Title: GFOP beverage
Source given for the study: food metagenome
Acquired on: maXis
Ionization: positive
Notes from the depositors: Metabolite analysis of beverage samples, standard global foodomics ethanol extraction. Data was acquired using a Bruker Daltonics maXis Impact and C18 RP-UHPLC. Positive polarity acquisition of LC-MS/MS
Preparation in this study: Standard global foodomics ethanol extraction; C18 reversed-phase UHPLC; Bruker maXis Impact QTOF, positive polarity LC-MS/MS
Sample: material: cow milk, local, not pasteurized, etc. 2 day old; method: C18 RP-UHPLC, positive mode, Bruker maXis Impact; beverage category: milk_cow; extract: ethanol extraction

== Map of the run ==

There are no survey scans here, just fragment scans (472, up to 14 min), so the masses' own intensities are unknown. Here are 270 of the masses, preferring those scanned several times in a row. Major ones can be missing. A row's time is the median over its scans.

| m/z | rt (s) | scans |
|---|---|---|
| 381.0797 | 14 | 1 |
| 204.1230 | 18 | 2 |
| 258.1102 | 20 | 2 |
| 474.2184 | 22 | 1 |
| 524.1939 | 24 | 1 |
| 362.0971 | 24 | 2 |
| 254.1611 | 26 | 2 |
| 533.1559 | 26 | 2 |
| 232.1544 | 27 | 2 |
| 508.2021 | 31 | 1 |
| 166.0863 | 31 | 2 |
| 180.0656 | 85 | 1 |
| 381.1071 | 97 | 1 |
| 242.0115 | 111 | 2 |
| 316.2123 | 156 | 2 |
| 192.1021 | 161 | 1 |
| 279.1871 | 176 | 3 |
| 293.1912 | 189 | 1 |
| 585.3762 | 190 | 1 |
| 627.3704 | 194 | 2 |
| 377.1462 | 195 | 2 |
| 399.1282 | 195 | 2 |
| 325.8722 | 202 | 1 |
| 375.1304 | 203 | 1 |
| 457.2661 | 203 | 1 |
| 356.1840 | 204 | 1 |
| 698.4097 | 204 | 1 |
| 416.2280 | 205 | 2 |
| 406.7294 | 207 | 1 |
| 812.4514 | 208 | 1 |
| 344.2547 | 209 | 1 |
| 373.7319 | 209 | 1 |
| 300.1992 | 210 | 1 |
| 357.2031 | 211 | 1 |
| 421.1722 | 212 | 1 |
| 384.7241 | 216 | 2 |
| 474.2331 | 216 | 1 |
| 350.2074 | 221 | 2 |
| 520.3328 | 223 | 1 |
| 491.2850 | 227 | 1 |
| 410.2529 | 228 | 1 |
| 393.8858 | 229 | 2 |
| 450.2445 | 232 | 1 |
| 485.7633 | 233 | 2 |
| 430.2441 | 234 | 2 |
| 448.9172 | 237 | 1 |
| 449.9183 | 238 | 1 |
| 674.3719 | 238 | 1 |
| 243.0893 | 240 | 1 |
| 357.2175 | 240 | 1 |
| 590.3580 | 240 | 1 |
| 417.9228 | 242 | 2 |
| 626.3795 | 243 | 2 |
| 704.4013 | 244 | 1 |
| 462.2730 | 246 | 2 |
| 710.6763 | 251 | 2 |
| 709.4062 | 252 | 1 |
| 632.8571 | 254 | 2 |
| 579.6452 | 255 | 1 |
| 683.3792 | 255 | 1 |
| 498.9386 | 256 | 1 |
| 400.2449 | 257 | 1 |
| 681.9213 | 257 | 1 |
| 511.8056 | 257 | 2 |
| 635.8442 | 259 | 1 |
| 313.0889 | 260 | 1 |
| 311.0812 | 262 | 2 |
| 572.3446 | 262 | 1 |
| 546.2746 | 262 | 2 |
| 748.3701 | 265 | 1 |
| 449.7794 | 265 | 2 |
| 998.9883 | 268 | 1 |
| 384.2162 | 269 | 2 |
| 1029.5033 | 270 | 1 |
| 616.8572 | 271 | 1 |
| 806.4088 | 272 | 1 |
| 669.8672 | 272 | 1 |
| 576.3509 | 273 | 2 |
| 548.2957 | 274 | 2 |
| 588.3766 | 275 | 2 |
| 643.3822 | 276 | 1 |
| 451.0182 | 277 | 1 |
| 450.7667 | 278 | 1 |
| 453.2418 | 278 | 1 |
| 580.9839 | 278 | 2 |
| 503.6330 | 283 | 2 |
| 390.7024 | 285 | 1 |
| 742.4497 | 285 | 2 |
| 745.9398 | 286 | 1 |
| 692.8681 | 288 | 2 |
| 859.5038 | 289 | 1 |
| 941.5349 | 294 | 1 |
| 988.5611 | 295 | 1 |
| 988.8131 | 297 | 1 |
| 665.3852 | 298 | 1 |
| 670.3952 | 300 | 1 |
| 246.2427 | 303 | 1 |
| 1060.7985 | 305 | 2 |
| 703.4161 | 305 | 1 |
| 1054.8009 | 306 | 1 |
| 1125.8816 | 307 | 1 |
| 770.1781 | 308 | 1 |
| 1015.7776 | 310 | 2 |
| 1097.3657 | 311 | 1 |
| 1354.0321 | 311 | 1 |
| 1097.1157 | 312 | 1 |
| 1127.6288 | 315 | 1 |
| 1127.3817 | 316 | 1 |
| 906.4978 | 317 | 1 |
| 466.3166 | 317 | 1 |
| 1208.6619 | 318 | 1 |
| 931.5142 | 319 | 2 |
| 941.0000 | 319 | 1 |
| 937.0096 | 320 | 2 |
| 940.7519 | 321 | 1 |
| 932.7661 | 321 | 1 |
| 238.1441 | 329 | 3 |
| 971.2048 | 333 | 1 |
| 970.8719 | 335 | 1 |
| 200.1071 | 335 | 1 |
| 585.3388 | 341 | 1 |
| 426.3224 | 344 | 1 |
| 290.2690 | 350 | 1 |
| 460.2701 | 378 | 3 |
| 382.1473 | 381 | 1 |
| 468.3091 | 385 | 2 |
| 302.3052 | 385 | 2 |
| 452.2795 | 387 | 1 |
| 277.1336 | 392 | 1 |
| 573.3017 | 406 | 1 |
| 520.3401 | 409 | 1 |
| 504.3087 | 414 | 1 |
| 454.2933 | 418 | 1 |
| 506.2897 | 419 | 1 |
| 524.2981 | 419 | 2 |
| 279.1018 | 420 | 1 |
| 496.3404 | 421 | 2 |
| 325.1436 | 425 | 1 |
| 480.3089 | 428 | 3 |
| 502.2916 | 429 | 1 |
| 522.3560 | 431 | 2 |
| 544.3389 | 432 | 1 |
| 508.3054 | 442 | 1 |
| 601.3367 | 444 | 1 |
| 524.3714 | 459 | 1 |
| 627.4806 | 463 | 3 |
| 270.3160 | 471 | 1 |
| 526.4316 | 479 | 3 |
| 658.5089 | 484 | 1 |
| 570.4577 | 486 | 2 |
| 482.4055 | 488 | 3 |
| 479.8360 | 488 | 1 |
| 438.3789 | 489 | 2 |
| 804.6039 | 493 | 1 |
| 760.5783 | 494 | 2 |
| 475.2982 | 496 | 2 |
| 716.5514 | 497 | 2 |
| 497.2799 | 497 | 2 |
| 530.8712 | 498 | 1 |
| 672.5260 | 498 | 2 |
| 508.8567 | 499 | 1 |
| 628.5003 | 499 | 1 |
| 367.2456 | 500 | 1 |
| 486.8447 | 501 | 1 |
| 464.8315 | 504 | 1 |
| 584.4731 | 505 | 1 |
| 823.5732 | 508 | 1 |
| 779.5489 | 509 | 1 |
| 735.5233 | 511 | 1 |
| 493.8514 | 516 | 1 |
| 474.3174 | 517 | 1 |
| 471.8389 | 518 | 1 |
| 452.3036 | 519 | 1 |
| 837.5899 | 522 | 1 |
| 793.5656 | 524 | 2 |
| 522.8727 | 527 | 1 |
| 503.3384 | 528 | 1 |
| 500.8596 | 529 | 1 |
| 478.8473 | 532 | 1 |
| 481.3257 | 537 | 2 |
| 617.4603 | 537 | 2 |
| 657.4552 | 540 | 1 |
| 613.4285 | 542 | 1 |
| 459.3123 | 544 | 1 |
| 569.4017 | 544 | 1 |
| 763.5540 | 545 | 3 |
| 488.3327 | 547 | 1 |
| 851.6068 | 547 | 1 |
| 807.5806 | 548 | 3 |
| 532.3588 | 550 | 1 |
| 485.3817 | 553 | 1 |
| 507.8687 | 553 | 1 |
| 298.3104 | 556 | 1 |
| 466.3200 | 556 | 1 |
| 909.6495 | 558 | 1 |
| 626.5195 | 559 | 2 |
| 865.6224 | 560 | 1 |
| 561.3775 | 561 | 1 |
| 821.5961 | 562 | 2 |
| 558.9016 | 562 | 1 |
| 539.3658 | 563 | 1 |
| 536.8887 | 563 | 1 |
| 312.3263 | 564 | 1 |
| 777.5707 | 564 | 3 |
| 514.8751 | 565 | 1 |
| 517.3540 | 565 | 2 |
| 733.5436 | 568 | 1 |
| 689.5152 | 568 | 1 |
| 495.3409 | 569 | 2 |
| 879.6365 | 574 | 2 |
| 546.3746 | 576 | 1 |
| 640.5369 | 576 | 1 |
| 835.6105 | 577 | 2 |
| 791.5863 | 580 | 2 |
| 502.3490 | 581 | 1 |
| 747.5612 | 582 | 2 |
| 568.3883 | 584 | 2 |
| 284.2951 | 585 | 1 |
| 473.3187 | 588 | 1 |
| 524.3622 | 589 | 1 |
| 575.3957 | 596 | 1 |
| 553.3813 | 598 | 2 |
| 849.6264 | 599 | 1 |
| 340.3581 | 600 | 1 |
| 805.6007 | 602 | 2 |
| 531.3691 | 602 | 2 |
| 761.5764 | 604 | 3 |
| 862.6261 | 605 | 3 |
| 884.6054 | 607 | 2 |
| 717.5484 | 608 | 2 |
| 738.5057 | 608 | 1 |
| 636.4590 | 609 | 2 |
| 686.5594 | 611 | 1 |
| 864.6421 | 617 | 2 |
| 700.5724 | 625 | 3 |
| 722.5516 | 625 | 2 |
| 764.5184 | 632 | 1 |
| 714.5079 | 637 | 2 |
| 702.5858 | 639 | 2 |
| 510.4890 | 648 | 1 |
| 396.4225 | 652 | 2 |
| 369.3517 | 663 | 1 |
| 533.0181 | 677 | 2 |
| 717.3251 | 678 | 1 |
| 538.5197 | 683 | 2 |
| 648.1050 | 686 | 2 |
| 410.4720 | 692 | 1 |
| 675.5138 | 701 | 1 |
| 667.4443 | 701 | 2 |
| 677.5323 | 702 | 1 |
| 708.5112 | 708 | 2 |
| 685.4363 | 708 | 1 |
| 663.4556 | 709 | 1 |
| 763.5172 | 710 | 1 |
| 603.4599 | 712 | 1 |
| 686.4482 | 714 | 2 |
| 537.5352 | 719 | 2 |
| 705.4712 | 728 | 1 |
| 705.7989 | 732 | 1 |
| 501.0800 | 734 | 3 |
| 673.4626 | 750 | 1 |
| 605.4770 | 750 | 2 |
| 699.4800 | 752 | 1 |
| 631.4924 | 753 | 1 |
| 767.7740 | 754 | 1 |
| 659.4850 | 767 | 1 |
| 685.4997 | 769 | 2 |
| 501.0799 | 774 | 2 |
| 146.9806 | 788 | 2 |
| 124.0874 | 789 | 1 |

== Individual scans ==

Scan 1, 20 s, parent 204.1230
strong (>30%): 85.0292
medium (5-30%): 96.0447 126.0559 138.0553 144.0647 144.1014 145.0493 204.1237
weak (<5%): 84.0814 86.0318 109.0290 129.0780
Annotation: C9H18NO4, [M]+: Acetylcarnitine or an isomer (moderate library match). CC(=O)OC(CC(=O)O)C[N+](C)(C)C In shorthand, CAR 2:0. Compound class: Lipids and lipid-like molecules / Fatty Acyls.
Assigned peaks:
  85.0292 C4H5O2+
  144.1014 C7H14NO2+
  145.0493 C6H9O4+
  204.1237 precursor

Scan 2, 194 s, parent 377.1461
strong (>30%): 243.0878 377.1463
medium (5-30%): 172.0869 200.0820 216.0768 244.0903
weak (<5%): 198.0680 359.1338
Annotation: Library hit: Riboflavin; C17H20N4O6; [M+H]+; Cc1cc2nc3c(=O)[nH]c(=O)nc-3n(CC(O)C(O)C(O)CO)c2cc1C. (Organoheterocyclic compounds > Pteridines and derivatives).
Assigned peaks:
  172.0869 C10H10N3+
  200.0820 C11H10N3O+
  359.1338 C17H19N4O5+
  377.1463 precursor

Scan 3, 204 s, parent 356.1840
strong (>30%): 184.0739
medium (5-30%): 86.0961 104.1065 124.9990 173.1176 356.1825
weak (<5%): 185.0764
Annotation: Probably LPC 6:0, C14H30NO7P, as [M+H]+.
Assigned peaks:
  86.0961 C5H12N+
  104.1065 C5H14NO+
  173.1176 C9H17O3+
  184.0739 C5H15NO4P+
  356.1825 precursor

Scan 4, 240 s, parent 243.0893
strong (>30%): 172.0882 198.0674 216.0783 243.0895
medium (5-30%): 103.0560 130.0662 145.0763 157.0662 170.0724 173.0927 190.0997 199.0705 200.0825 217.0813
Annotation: Likely lumichrome, Cc1cc2nc3[nH]c(=O)[nH]c(=O)c3nc2cc1C (C12H10N4O2, [M+H]+).

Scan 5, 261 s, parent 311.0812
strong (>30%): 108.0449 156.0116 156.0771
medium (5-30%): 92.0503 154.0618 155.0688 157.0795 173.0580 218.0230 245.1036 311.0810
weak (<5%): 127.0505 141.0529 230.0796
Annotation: Likely Sulfadimethoxine, COc1cc(NS(=O)(=O)c2ccc(N)cc2)nc(OC)n1 (C12H14N4O4S, [M+H]+). Class: Benzene and substituted derivatives.
Assigned peaks:
  92.0503 C6H6N+ (piece *c1ccc(N)cc1)
  108.0449 C6H6NO+
  154.0618 C6H8N3O2+ (piece *Nc1cc(OC)nc(OC)n1)
  156.0116 C6H6NO2S+ (piece *S(=O)(=O)c1ccc(N)cc1)
  156.0771 C6H10N3O2+ (piece *Nc1cc(OC)nc(OC)n1)
  218.0230 C6H8N3O4S+ (piece *S(=O)(=O)Nc1cc(OC)nc(OC)n1)
  245.1036 C12H13N4O2+
  311.0810 precursor
Ranked candidates for C12H14N4O4S [M+H]+:
  Sulfadimethoxine, COc1cc(NS(=O)(=O)c2ccc(N)cc2)nc(OC)n1 (0.79)
  sulphamoprine, COc1cc(OC)nc(NS(=O)(=O)c2ccc(N)cc2)n1 (0.09)
  Sulfadoxine, COc1ncnc(NS(=O)(=O)c2ccc(N)cc2)c1OC (0.05)
  other (0.07)

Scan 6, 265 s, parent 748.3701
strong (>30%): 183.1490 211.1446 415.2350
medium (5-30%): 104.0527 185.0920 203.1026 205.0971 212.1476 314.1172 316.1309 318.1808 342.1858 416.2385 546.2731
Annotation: Tentatively CSCCC(NC(=O)C(NC(=O)C(N)C(C)O)C(C)O)C(=O)N1CCCC1C(=O)NC(CC(C)C)C(=O)NC(Cc1c[nH]c2ccccc12)C(=O)O or a related isomer (C35H53N7O9S, [M+H]+). Class: Carboxylic acids and derivatives.
Assigned peaks:
  104.0527 C4H10NS+
  183.1490 C10H19N2O+
  185.0920 C8H13N2O3+
  203.1026 C8H15N2O4+
  205.0971 C11H13N2O2+
  211.1446 C11H19N2O2+
  318.1808 C17H24N3O3+

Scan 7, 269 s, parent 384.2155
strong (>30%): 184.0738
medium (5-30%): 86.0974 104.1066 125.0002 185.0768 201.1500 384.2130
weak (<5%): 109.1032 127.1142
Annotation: A weak lead: LPC 8:0, C16H34NO7P, [M+H]+.
Assigned peaks:
  86.0974 C5H12N+
  104.1066 C5H14NO+
  125.0002 C2H6O4P+
  184.0738 C5H15NO4P+
  384.2130 precursor

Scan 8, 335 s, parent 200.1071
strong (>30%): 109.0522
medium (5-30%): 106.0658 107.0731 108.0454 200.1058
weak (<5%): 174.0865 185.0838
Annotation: Tentatively 3-(4-methylanilino)phenol, Cc1ccc(Nc2cccc(O)c2)cc1 or a related isomer (C13H13NO, [M+H]+). Class: Benzene and substituted derivatives.
Assigned peaks:
  106.0658 C7H8N+
  107.0731 C7H9N+•
  108.0454 C6H6NO+
  109.0522 C6H7NO+•
  200.1058 precursor

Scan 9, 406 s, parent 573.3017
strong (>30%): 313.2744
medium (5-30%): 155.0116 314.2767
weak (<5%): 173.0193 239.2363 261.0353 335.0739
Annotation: Probably LPI 16:0, C25H49O12P, as [M+H]+.
Assigned peaks:
  155.0116 C3H8O5P+
  313.2744 C19H37O3+
  335.0739 C9H20O11P+

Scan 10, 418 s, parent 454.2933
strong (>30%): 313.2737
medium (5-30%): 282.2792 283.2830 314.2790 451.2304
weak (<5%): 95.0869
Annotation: LPE 16:0, C21H44NO7P, [M+H]+; lysophosphatidylethanolamine by its class-specific fragments. The spectrum gives chain length, not branching or attachment site.
Assigned peaks:
  282.2792 C18H36NO+
  313.2737 C19H37O3+

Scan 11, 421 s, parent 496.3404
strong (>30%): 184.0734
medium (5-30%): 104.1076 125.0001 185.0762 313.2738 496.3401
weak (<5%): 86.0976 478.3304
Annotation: LPC 16:0, C24H50NO7P, [M+H]+; lysophosphatidylcholine by its class-specific fragments. The spectrum gives chain length, not branching or attachment site.
Assigned peaks:
  104.1076 C5H14NO+
  125.0001 C2H6O4P+
  184.0734 C5H15NO4P+
  313.2738 C19H37O3+
  478.3304 C24H49NO6P+
  496.3401 precursor

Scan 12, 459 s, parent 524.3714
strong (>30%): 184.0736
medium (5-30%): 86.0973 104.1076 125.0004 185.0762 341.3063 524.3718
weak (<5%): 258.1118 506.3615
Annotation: LPC 18:0, C26H54NO7P, [M+H]+; lysophosphatidylcholine by its class-specific fragments.
Assigned peaks:
  86.0973 C5H12N+
  104.1076 C5H14NO+
  125.0004 C2H6O4P+
  184.0736 C5H15NO4P+
  341.3063 C21H41O3+
  506.3615 C26H53NO6P+
  524.3718 precursor

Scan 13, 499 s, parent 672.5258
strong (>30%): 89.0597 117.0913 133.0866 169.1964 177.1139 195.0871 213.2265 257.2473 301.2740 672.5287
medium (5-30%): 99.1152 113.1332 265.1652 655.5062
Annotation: Tentatively CCCCCCCCCCCCCCOCCOCCOCCOCCOCCOCCOCCOCCOCCOCCO or a related isomer (C34H70O11, [M+NH4]+).
Assigned peaks:
  89.0597 C4H9O2+
  113.1332 C8H17+
  117.0913 C6H13O2+
  133.0866 C6H13O3+
  169.1964 C12H25+
  195.0871 C7H15O6+
  257.2473 C16H33O2+
  265.1652 C12H25O6+
  301.2740 C18H37O3+
  672.5287 precursor
Ranked candidates for C34H70O11 [M+NH4]+:
  CCCCCCCCCCCCCCOCCOCCOCCOCCOCCOCCOCCOCCOCCOCCO (0.40)
  CCCCCCCOCCOCCOCCOCCOCCOCCOCCOCCOCCOCCOCCCCCCC (0.14)
  CCCCCCCCOCCOCCOCCOCCOCCOCCOCCOCCOCCOCCOCCCCCC (0.04)
  other (0.42)

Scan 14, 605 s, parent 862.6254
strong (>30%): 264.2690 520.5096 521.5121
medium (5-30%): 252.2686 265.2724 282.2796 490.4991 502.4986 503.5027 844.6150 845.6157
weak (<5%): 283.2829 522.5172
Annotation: [M+H]+ of Hex2Cer 18:1;O2/16:0, C46H87NO13; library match, given at the level the spectrum supports.
Assigned peaks:
  252.2686 C17H34N+
  264.2690 C18H34N+
  282.2796 C18H36NO+
  490.4991 C33H64NO+
  502.4986 C34H64NO+
  520.5096 C34H66NO2+
  844.6150 C46H86NO12+

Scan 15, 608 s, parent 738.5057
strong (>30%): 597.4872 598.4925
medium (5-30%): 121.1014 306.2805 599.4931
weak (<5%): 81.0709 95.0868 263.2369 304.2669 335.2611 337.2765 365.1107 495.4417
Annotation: Level 3: PE 36:5 | C41H72NO8P | [M+H]+.
Assigned peaks:
  121.1014 C9H13+
  263.2369 C18H31O+
  306.2805 C20H36NO+

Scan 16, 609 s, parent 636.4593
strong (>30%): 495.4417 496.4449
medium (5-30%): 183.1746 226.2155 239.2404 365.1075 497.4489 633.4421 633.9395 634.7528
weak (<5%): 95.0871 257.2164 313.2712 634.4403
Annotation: Fragments are those of a phosphatidylethanolamine. Mass fits PE 28:0, C33H66NO8P, as [M+H]+.
Assigned peaks:
  183.1746 C12H23O+
  495.4417 C31H59O4+

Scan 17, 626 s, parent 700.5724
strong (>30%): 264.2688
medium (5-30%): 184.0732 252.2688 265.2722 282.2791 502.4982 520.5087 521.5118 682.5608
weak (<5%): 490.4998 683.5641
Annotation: hexosylceramide; HexCer 18:1;O2/16:0; C40H77NO8; [M+H]+.
Assigned peaks:
  252.2688 C17H34N+
  264.2688 C18H34N+
  282.2791 C18H36NO+
  502.4982 C34H64NO+
  520.5087 C34H66NO2+
  682.5608 C40H76NO7+

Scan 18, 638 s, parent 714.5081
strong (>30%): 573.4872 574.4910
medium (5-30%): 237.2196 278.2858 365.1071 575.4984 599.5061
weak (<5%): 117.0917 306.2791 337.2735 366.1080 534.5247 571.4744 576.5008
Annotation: phosphatidylethanolamine; PE 34:3; C39H72NO8P; [M+H]+. Only the total of carbons and double bonds is known.
Assigned peaks:
  278.2858 C19H36N+
  337.2735 C21H37O3+
  571.4744 C37H63O4+
  573.4872 C37H65O4+

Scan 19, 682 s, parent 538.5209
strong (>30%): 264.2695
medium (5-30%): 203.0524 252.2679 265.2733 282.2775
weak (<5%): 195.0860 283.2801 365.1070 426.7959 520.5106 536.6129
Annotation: Cer 18:1;O2/16:0, C34H67NO3, [M+H]+; ceramide by its class-specific fragments. Double-bond positions are not determined.
Assigned peaks:
  252.2679 C17H34N+
  264.2695 C18H34N+

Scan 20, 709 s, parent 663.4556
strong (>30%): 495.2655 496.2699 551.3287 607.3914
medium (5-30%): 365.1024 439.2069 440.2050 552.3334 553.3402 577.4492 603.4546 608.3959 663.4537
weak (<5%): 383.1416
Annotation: C42H63O4P, seen as [M+H]+. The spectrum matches Tris(2,4-di-tert-butylphenyl)phosphate, CC(C)(C)c1ccc(OP(=O)(Oc2ccc(C(C)(C)C)cc2C(C)(C)C)Oc2ccc(C(C)(C)C)cc2C(C)(C)C)c(C(C)(C)C)c1 (MSI level 2).
Assigned peaks:
  383.1416 C22H24O4P+
  495.2655 C30H40O4P+
  551.3287 C34H48O4P+
  607.3914 C38H56O4P+
  663.4537 precursor

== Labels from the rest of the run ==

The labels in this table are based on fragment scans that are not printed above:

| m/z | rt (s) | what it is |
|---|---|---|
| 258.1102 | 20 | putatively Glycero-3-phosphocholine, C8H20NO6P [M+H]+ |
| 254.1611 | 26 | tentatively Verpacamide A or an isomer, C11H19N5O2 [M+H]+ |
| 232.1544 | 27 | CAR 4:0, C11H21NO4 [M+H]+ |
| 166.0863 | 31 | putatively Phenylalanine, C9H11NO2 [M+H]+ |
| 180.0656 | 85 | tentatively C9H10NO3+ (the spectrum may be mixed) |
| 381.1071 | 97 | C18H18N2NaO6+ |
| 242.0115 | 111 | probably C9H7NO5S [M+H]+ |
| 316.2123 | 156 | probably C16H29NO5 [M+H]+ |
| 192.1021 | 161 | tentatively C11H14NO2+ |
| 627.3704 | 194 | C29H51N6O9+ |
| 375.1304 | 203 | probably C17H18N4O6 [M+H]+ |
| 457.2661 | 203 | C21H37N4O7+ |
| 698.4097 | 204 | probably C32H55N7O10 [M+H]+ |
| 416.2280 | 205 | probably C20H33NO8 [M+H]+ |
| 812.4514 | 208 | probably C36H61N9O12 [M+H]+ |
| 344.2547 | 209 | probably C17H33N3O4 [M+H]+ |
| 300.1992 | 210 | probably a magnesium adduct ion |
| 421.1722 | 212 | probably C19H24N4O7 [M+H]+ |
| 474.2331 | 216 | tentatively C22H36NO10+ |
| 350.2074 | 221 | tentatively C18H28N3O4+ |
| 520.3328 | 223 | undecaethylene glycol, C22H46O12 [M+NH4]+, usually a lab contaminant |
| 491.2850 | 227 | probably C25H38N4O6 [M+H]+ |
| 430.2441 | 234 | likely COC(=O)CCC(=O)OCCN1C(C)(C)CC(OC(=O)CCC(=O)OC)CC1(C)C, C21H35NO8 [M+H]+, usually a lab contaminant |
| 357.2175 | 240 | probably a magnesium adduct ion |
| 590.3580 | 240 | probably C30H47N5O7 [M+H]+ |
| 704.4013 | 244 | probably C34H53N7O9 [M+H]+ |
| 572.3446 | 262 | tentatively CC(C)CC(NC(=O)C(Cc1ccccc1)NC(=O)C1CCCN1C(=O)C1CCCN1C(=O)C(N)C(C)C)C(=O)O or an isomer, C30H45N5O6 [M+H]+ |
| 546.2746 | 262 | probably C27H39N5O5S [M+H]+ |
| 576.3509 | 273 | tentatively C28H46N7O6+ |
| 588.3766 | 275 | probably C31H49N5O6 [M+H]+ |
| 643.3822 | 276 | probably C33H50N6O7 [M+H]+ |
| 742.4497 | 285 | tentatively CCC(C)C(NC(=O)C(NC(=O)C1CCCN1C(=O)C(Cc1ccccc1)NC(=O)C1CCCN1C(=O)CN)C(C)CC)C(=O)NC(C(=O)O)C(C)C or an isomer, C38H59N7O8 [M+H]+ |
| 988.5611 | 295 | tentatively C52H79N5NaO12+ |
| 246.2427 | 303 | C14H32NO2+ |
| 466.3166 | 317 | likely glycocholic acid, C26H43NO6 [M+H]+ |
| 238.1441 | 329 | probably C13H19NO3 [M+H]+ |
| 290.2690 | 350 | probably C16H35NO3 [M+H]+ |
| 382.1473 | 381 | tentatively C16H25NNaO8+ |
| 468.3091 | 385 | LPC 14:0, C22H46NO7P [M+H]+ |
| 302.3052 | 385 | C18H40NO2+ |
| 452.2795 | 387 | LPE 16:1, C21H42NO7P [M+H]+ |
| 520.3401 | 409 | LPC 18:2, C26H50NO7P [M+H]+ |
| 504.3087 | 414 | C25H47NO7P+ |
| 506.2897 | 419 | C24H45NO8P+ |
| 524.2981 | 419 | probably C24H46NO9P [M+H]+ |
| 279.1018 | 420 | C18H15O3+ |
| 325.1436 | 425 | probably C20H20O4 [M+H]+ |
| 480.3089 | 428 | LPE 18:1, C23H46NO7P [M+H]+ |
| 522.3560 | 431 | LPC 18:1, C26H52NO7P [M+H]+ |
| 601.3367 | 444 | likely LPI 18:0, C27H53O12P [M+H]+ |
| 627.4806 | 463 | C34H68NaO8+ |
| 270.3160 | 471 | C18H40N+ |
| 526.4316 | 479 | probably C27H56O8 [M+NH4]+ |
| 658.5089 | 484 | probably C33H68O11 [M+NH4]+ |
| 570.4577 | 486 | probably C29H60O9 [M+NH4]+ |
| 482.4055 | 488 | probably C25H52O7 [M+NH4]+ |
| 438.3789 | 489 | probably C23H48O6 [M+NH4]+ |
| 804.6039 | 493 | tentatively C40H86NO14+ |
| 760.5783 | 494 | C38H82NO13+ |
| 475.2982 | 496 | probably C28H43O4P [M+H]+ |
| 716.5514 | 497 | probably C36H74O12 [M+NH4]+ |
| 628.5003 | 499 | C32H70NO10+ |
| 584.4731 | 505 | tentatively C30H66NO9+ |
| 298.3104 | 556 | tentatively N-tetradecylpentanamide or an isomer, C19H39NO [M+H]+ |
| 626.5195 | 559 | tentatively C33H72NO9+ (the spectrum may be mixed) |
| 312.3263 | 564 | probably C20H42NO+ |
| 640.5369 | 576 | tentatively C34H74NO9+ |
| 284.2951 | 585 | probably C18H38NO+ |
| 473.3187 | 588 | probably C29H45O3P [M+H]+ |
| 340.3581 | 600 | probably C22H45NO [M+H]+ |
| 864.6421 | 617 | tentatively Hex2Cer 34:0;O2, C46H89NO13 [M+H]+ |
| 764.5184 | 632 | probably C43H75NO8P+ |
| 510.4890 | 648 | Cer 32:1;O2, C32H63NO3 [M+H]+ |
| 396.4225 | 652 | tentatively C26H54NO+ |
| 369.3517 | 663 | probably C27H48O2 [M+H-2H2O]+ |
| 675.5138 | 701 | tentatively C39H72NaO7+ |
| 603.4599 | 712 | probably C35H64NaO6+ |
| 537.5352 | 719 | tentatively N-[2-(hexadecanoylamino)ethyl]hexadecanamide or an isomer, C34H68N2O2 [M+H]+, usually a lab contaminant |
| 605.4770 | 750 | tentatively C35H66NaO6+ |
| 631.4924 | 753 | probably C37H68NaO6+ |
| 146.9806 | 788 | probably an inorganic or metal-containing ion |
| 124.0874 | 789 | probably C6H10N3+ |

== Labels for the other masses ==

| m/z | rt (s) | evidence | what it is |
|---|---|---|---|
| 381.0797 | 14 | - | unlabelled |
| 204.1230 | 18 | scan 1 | tentatively Acetylcarnitine or an isomer, C9H18NO4 [M]+ |
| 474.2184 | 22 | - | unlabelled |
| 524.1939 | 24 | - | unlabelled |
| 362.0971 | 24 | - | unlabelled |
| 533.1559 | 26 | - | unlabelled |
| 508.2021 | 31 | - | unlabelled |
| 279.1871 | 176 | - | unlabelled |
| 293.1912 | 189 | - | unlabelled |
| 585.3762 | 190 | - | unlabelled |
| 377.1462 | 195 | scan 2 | putatively Riboflavin, C17H20N4O6 [M+H]+ |
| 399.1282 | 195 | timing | probably [M+Na]+ of the molecule that gives 377.1462 (putatively Riboflavin) |
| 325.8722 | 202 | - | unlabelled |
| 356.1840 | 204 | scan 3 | likely LPC 6:0, C14H30NO7P [M+H]+ |
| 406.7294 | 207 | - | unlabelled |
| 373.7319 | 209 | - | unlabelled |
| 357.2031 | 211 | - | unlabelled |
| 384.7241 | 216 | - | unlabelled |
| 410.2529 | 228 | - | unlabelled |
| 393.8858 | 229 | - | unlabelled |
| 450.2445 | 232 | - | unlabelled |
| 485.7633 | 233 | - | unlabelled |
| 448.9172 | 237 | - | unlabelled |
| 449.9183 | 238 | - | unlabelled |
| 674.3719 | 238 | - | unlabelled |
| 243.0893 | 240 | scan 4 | likely lumichrome, C12H10N4O2 [M+H]+ |
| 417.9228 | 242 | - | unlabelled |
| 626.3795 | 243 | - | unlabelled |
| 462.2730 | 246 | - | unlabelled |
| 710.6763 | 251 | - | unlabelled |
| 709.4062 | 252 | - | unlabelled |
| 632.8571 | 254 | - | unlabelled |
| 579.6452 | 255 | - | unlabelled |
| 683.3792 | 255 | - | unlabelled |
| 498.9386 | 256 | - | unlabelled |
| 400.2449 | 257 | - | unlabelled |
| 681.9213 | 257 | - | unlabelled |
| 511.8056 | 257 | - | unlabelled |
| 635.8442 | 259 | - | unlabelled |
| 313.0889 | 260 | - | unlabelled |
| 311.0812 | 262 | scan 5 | likely Sulfadimethoxine, C12H14N4O4S [M+H]+, often an added standard |
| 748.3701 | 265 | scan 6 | tentatively CSCCC(NC(=O)C(NC(=O)C(N)C(C)O)C(C)O)C(=O)N1CCCC1C(=O)NC(CC(C)C)C(=O)NC(Cc1c[nH]c2ccccc12)C(=O)O or an isomer, C35H53N7O9S [M+H]+ |
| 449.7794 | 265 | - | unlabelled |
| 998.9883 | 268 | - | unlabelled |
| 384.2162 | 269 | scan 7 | tentatively LPC 8:0, C16H34NO7P [M+H]+ |
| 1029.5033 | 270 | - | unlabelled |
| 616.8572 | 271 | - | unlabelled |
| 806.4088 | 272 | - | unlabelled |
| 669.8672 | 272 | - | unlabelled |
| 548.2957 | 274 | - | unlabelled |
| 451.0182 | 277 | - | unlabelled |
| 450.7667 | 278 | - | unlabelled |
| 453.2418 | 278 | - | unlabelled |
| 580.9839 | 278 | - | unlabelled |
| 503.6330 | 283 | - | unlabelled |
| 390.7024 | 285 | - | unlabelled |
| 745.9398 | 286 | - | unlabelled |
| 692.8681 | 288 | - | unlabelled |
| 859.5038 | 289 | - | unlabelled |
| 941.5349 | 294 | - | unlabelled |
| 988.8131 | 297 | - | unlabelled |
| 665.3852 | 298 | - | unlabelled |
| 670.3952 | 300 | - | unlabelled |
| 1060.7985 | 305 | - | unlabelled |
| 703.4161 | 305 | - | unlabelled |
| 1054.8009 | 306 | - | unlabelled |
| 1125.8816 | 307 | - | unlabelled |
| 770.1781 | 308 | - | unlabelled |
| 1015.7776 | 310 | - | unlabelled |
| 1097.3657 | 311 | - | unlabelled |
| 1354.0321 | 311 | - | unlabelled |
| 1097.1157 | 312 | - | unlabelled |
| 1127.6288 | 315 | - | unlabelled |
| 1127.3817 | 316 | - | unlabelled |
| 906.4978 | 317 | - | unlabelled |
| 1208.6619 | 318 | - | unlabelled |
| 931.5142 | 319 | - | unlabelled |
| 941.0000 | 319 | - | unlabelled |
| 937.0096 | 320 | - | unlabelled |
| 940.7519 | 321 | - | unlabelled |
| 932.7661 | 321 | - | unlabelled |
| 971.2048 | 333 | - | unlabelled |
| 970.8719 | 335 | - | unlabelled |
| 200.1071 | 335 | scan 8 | tentatively 3-(4-methylanilino)phenol or an isomer, C13H13NO [M+H]+ |
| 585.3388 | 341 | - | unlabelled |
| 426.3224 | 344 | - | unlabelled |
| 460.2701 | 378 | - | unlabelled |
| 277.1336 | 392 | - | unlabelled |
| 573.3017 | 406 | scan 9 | likely LPI 16:0, C25H49O12P [M+H]+ |
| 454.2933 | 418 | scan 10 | LPE 16:0, C21H44NO7P [M+H]+ |
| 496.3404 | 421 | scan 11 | LPC 16:0, C24H50NO7P [M+H]+ |
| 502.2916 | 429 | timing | probably [M+Na]+ of the molecule that gives 480.3089 (LPE 18:1) |
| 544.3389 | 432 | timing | probably [M+Na]+ of the molecule that gives 522.3560 (LPC 18:1) |
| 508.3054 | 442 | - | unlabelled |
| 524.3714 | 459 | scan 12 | LPC 18:0, C26H54NO7P [M+H]+ |
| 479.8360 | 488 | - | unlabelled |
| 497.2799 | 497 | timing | probably [M+Na]+ of the molecule that gives 475.2982 (C28H43O4P) |
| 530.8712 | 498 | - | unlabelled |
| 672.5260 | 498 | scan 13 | tentatively CCCCCCCCCCCCCCOCCOCCOCCOCCOCCOCCOCCOCCOCCOCCO or an isomer, C34H70O11 [M+NH4]+, usually a lab contaminant |
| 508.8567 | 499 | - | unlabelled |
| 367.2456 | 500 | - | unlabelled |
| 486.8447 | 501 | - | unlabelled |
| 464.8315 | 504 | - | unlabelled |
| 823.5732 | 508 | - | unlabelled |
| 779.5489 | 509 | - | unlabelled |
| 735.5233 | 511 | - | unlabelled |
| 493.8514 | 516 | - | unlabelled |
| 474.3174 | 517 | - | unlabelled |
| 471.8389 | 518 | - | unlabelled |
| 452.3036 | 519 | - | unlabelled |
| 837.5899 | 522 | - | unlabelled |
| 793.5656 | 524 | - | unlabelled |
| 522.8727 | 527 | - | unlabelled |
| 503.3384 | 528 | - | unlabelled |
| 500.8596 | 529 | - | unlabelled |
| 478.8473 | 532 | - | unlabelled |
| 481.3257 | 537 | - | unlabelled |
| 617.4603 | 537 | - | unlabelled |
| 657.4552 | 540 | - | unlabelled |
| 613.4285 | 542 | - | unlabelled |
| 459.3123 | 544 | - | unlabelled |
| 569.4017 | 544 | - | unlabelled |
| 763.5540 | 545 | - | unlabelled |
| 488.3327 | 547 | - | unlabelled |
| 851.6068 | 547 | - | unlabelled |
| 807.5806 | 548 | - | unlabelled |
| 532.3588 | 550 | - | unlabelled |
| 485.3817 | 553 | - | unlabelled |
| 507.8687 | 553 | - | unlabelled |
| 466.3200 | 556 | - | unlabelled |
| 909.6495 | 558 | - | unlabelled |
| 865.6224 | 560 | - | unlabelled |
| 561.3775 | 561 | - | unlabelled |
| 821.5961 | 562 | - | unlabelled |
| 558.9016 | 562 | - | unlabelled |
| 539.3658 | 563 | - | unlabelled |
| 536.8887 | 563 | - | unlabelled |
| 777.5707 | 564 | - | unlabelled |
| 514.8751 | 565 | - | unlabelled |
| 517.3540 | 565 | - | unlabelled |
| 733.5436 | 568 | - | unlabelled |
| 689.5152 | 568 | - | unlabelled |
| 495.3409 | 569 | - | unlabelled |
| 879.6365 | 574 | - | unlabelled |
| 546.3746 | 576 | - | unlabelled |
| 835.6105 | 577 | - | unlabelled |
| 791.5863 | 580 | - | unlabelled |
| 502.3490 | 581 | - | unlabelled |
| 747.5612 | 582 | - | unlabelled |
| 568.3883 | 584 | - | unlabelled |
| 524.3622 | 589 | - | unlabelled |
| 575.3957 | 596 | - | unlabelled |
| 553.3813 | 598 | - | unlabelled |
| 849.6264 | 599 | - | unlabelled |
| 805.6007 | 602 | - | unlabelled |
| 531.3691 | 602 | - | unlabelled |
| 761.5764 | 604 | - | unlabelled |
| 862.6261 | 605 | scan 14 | putatively Hex2Cer 18:1;O2/16:0, C46H87NO13 [M+H]+ |
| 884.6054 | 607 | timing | probably [M+Na]+ of the molecule that gives 862.6261 (putatively Hex2Cer 18:1;O2/16:0) |
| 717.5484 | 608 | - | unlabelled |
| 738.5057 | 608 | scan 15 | PE 36:5, C41H72NO8P [M+H]+ |
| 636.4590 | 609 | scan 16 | PE 28:0, C33H66NO8P [M+H]+ |
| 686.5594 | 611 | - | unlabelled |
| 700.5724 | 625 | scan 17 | HexCer 18:1;O2/16:0, C40H77NO8 [M+H]+ |
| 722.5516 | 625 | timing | probably [M+Na]+ of the molecule that gives 700.5724 (HexCer 18:1;O2/16:0) |
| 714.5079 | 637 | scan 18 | PE 34:3, C39H72NO8P [M+H]+ |
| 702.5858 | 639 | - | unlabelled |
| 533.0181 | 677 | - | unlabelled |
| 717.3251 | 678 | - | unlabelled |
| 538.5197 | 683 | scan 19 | Cer 18:1;O2/16:0, C34H67NO3 [M+H]+ |
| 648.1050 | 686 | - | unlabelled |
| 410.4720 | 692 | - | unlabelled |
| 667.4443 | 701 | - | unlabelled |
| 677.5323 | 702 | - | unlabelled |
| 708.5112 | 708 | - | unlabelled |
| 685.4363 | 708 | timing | probably [M+Na]+ of the molecule that gives 663.4556 (putatively Tris(2,4-di-tert-butylphenyl)phosphate), usually a lab contaminant |
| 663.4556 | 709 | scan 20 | putatively Tris(2,4-di-tert-butylphenyl)phosphate, C42H63O4P [M+H]+, usually a lab contaminant |
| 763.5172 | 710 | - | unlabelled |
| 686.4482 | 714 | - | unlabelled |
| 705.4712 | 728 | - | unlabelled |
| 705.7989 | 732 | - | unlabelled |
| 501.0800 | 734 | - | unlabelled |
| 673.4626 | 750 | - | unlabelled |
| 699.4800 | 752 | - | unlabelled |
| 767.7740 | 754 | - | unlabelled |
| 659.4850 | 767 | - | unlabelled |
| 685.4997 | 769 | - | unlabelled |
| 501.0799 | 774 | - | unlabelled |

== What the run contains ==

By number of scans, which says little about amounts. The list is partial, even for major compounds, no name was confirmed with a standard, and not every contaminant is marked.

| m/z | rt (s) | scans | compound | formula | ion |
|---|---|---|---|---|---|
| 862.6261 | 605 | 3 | putatively Hex2Cer 18:1;O2/16:0 | C46H87NO13 | [M+H]+ |
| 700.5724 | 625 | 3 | HexCer 18:1;O2/16:0 | C40H77NO8 | [M+H]+ |
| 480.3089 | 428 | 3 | LPE 18:1 | C23H46NO7P | [M+H]+ |
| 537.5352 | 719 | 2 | tentatively N-[2-(hexadecanoylamino)ethyl]hexadecanamide or an isomer, usually a lab contaminant | C34H68N2O2 | [M+H]+ |
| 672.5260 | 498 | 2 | tentatively CCCCCCCCCCCCCCOCCOCCOCCOCCOCCOCCOCCOCCOCCOCCO or an isomer, usually a lab contaminant | C34H70O11 | [M+NH4]+ |
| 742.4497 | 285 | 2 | tentatively CCC(C)C(NC(=O)C(NC(=O)C1CCCN1C(=O)C(Cc1ccccc1)NC(=O)C1CCCN1C(=O)CN)C(C)CC)C(=O)NC(C(=O)O)C(C)C or an isomer | C38H59N7O8 | [M+H]+ |
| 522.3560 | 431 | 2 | LPC 18:1 | C26H52NO7P | [M+H]+ |
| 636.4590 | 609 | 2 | PE 28:0 | C33H66NO8P | [M+H]+ |
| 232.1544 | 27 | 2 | CAR 4:0 | C11H21NO4 | [M+H]+ |
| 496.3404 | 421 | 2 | LPC 16:0 | C24H50NO7P | [M+H]+ |
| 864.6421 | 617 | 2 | tentatively Hex2Cer 34:0;O2 | C46H89NO13 | [M+H]+ |
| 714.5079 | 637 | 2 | PE 34:3 | C39H72NO8P | [M+H]+ |
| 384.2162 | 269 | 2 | tentatively LPC 8:0 | C16H34NO7P | [M+H]+ |
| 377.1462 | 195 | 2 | putatively Riboflavin | C17H20N4O6 | [M+H]+ |
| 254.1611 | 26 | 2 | tentatively Verpacamide A or an isomer | C11H19N5O2 | [M+H]+ |
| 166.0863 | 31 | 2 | putatively Phenylalanine | C9H11NO2 | [M+H]+ |
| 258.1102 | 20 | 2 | putatively Glycero-3-phosphocholine | C8H20NO6P | [M+H]+ |
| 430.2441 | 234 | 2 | likely COC(=O)CCC(=O)OCCN1C(C)(C)CC(OC(=O)CCC(=O)OC)CC1(C)C, usually a lab contaminant | C21H35NO8 | [M+H]+ |
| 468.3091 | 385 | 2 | LPC 14:0 | C22H46NO7P | [M+H]+ |
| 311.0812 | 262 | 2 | likely Sulfadimethoxine, often an added standard | C12H14N4O4S | [M+H]+ |
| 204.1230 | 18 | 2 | tentatively Acetylcarnitine or an isomer | C9H18NO4 | [M]+ |
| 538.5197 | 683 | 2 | Cer 18:1;O2/16:0 | C34H67NO3 | [M+H]+ |
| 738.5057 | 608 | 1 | PE 36:5 | C41H72NO8P | [M+H]+ |
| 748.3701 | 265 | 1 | tentatively CSCCC(NC(=O)C(NC(=O)C(N)C(C)O)C(C)O)C(=O)N1CCCC1C(=O)NC(CC(C)C)C(=O)NC(Cc1c[nH]c2ccccc12)C(=O)O or an isomer | C35H53N7O9S | [M+H]+ |
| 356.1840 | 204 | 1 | likely LPC 6:0 | C14H30NO7P | [M+H]+ |
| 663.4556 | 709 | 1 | putatively Tris(2,4-di-tert-butylphenyl)phosphate, usually a lab contaminant | C42H63O4P | [M+H]+ |
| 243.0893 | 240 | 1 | likely lumichrome | C12H10N4O2 | [M+H]+ |
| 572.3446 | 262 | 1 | tentatively CC(C)CC(NC(=O)C(Cc1ccccc1)NC(=O)C1CCCN1C(=O)C1CCCN1C(=O)C(N)C(C)C)C(=O)O or an isomer | C30H45N5O6 | [M+H]+ |
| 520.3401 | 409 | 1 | LPC 18:2 | C26H50NO7P | [M+H]+ |
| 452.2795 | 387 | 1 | LPE 16:1 | C21H42NO7P | [M+H]+ |
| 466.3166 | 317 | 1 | likely glycocholic acid | C26H43NO6 | [M+H]+ |
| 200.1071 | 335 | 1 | tentatively 3-(4-methylanilino)phenol or an isomer | C13H13NO | [M+H]+ |
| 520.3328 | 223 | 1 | undecaethylene glycol, usually a lab contaminant | C22H46O12 | [M+NH4]+ |
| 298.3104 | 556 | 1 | tentatively N-tetradecylpentanamide or an isomer | C19H39NO | [M+H]+ |
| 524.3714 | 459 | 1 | LPC 18:0 | C26H54NO7P | [M+H]+ |
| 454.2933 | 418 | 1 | LPE 16:0 | C21H44NO7P | [M+H]+ |
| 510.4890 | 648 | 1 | Cer 32:1;O2 | C32H63NO3 | [M+H]+ |
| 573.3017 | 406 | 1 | likely LPI 16:0 | C25H49O12P | [M+H]+ |
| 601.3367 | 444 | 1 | likely LPI 18:0 | C27H53O12P | [M+H]+ |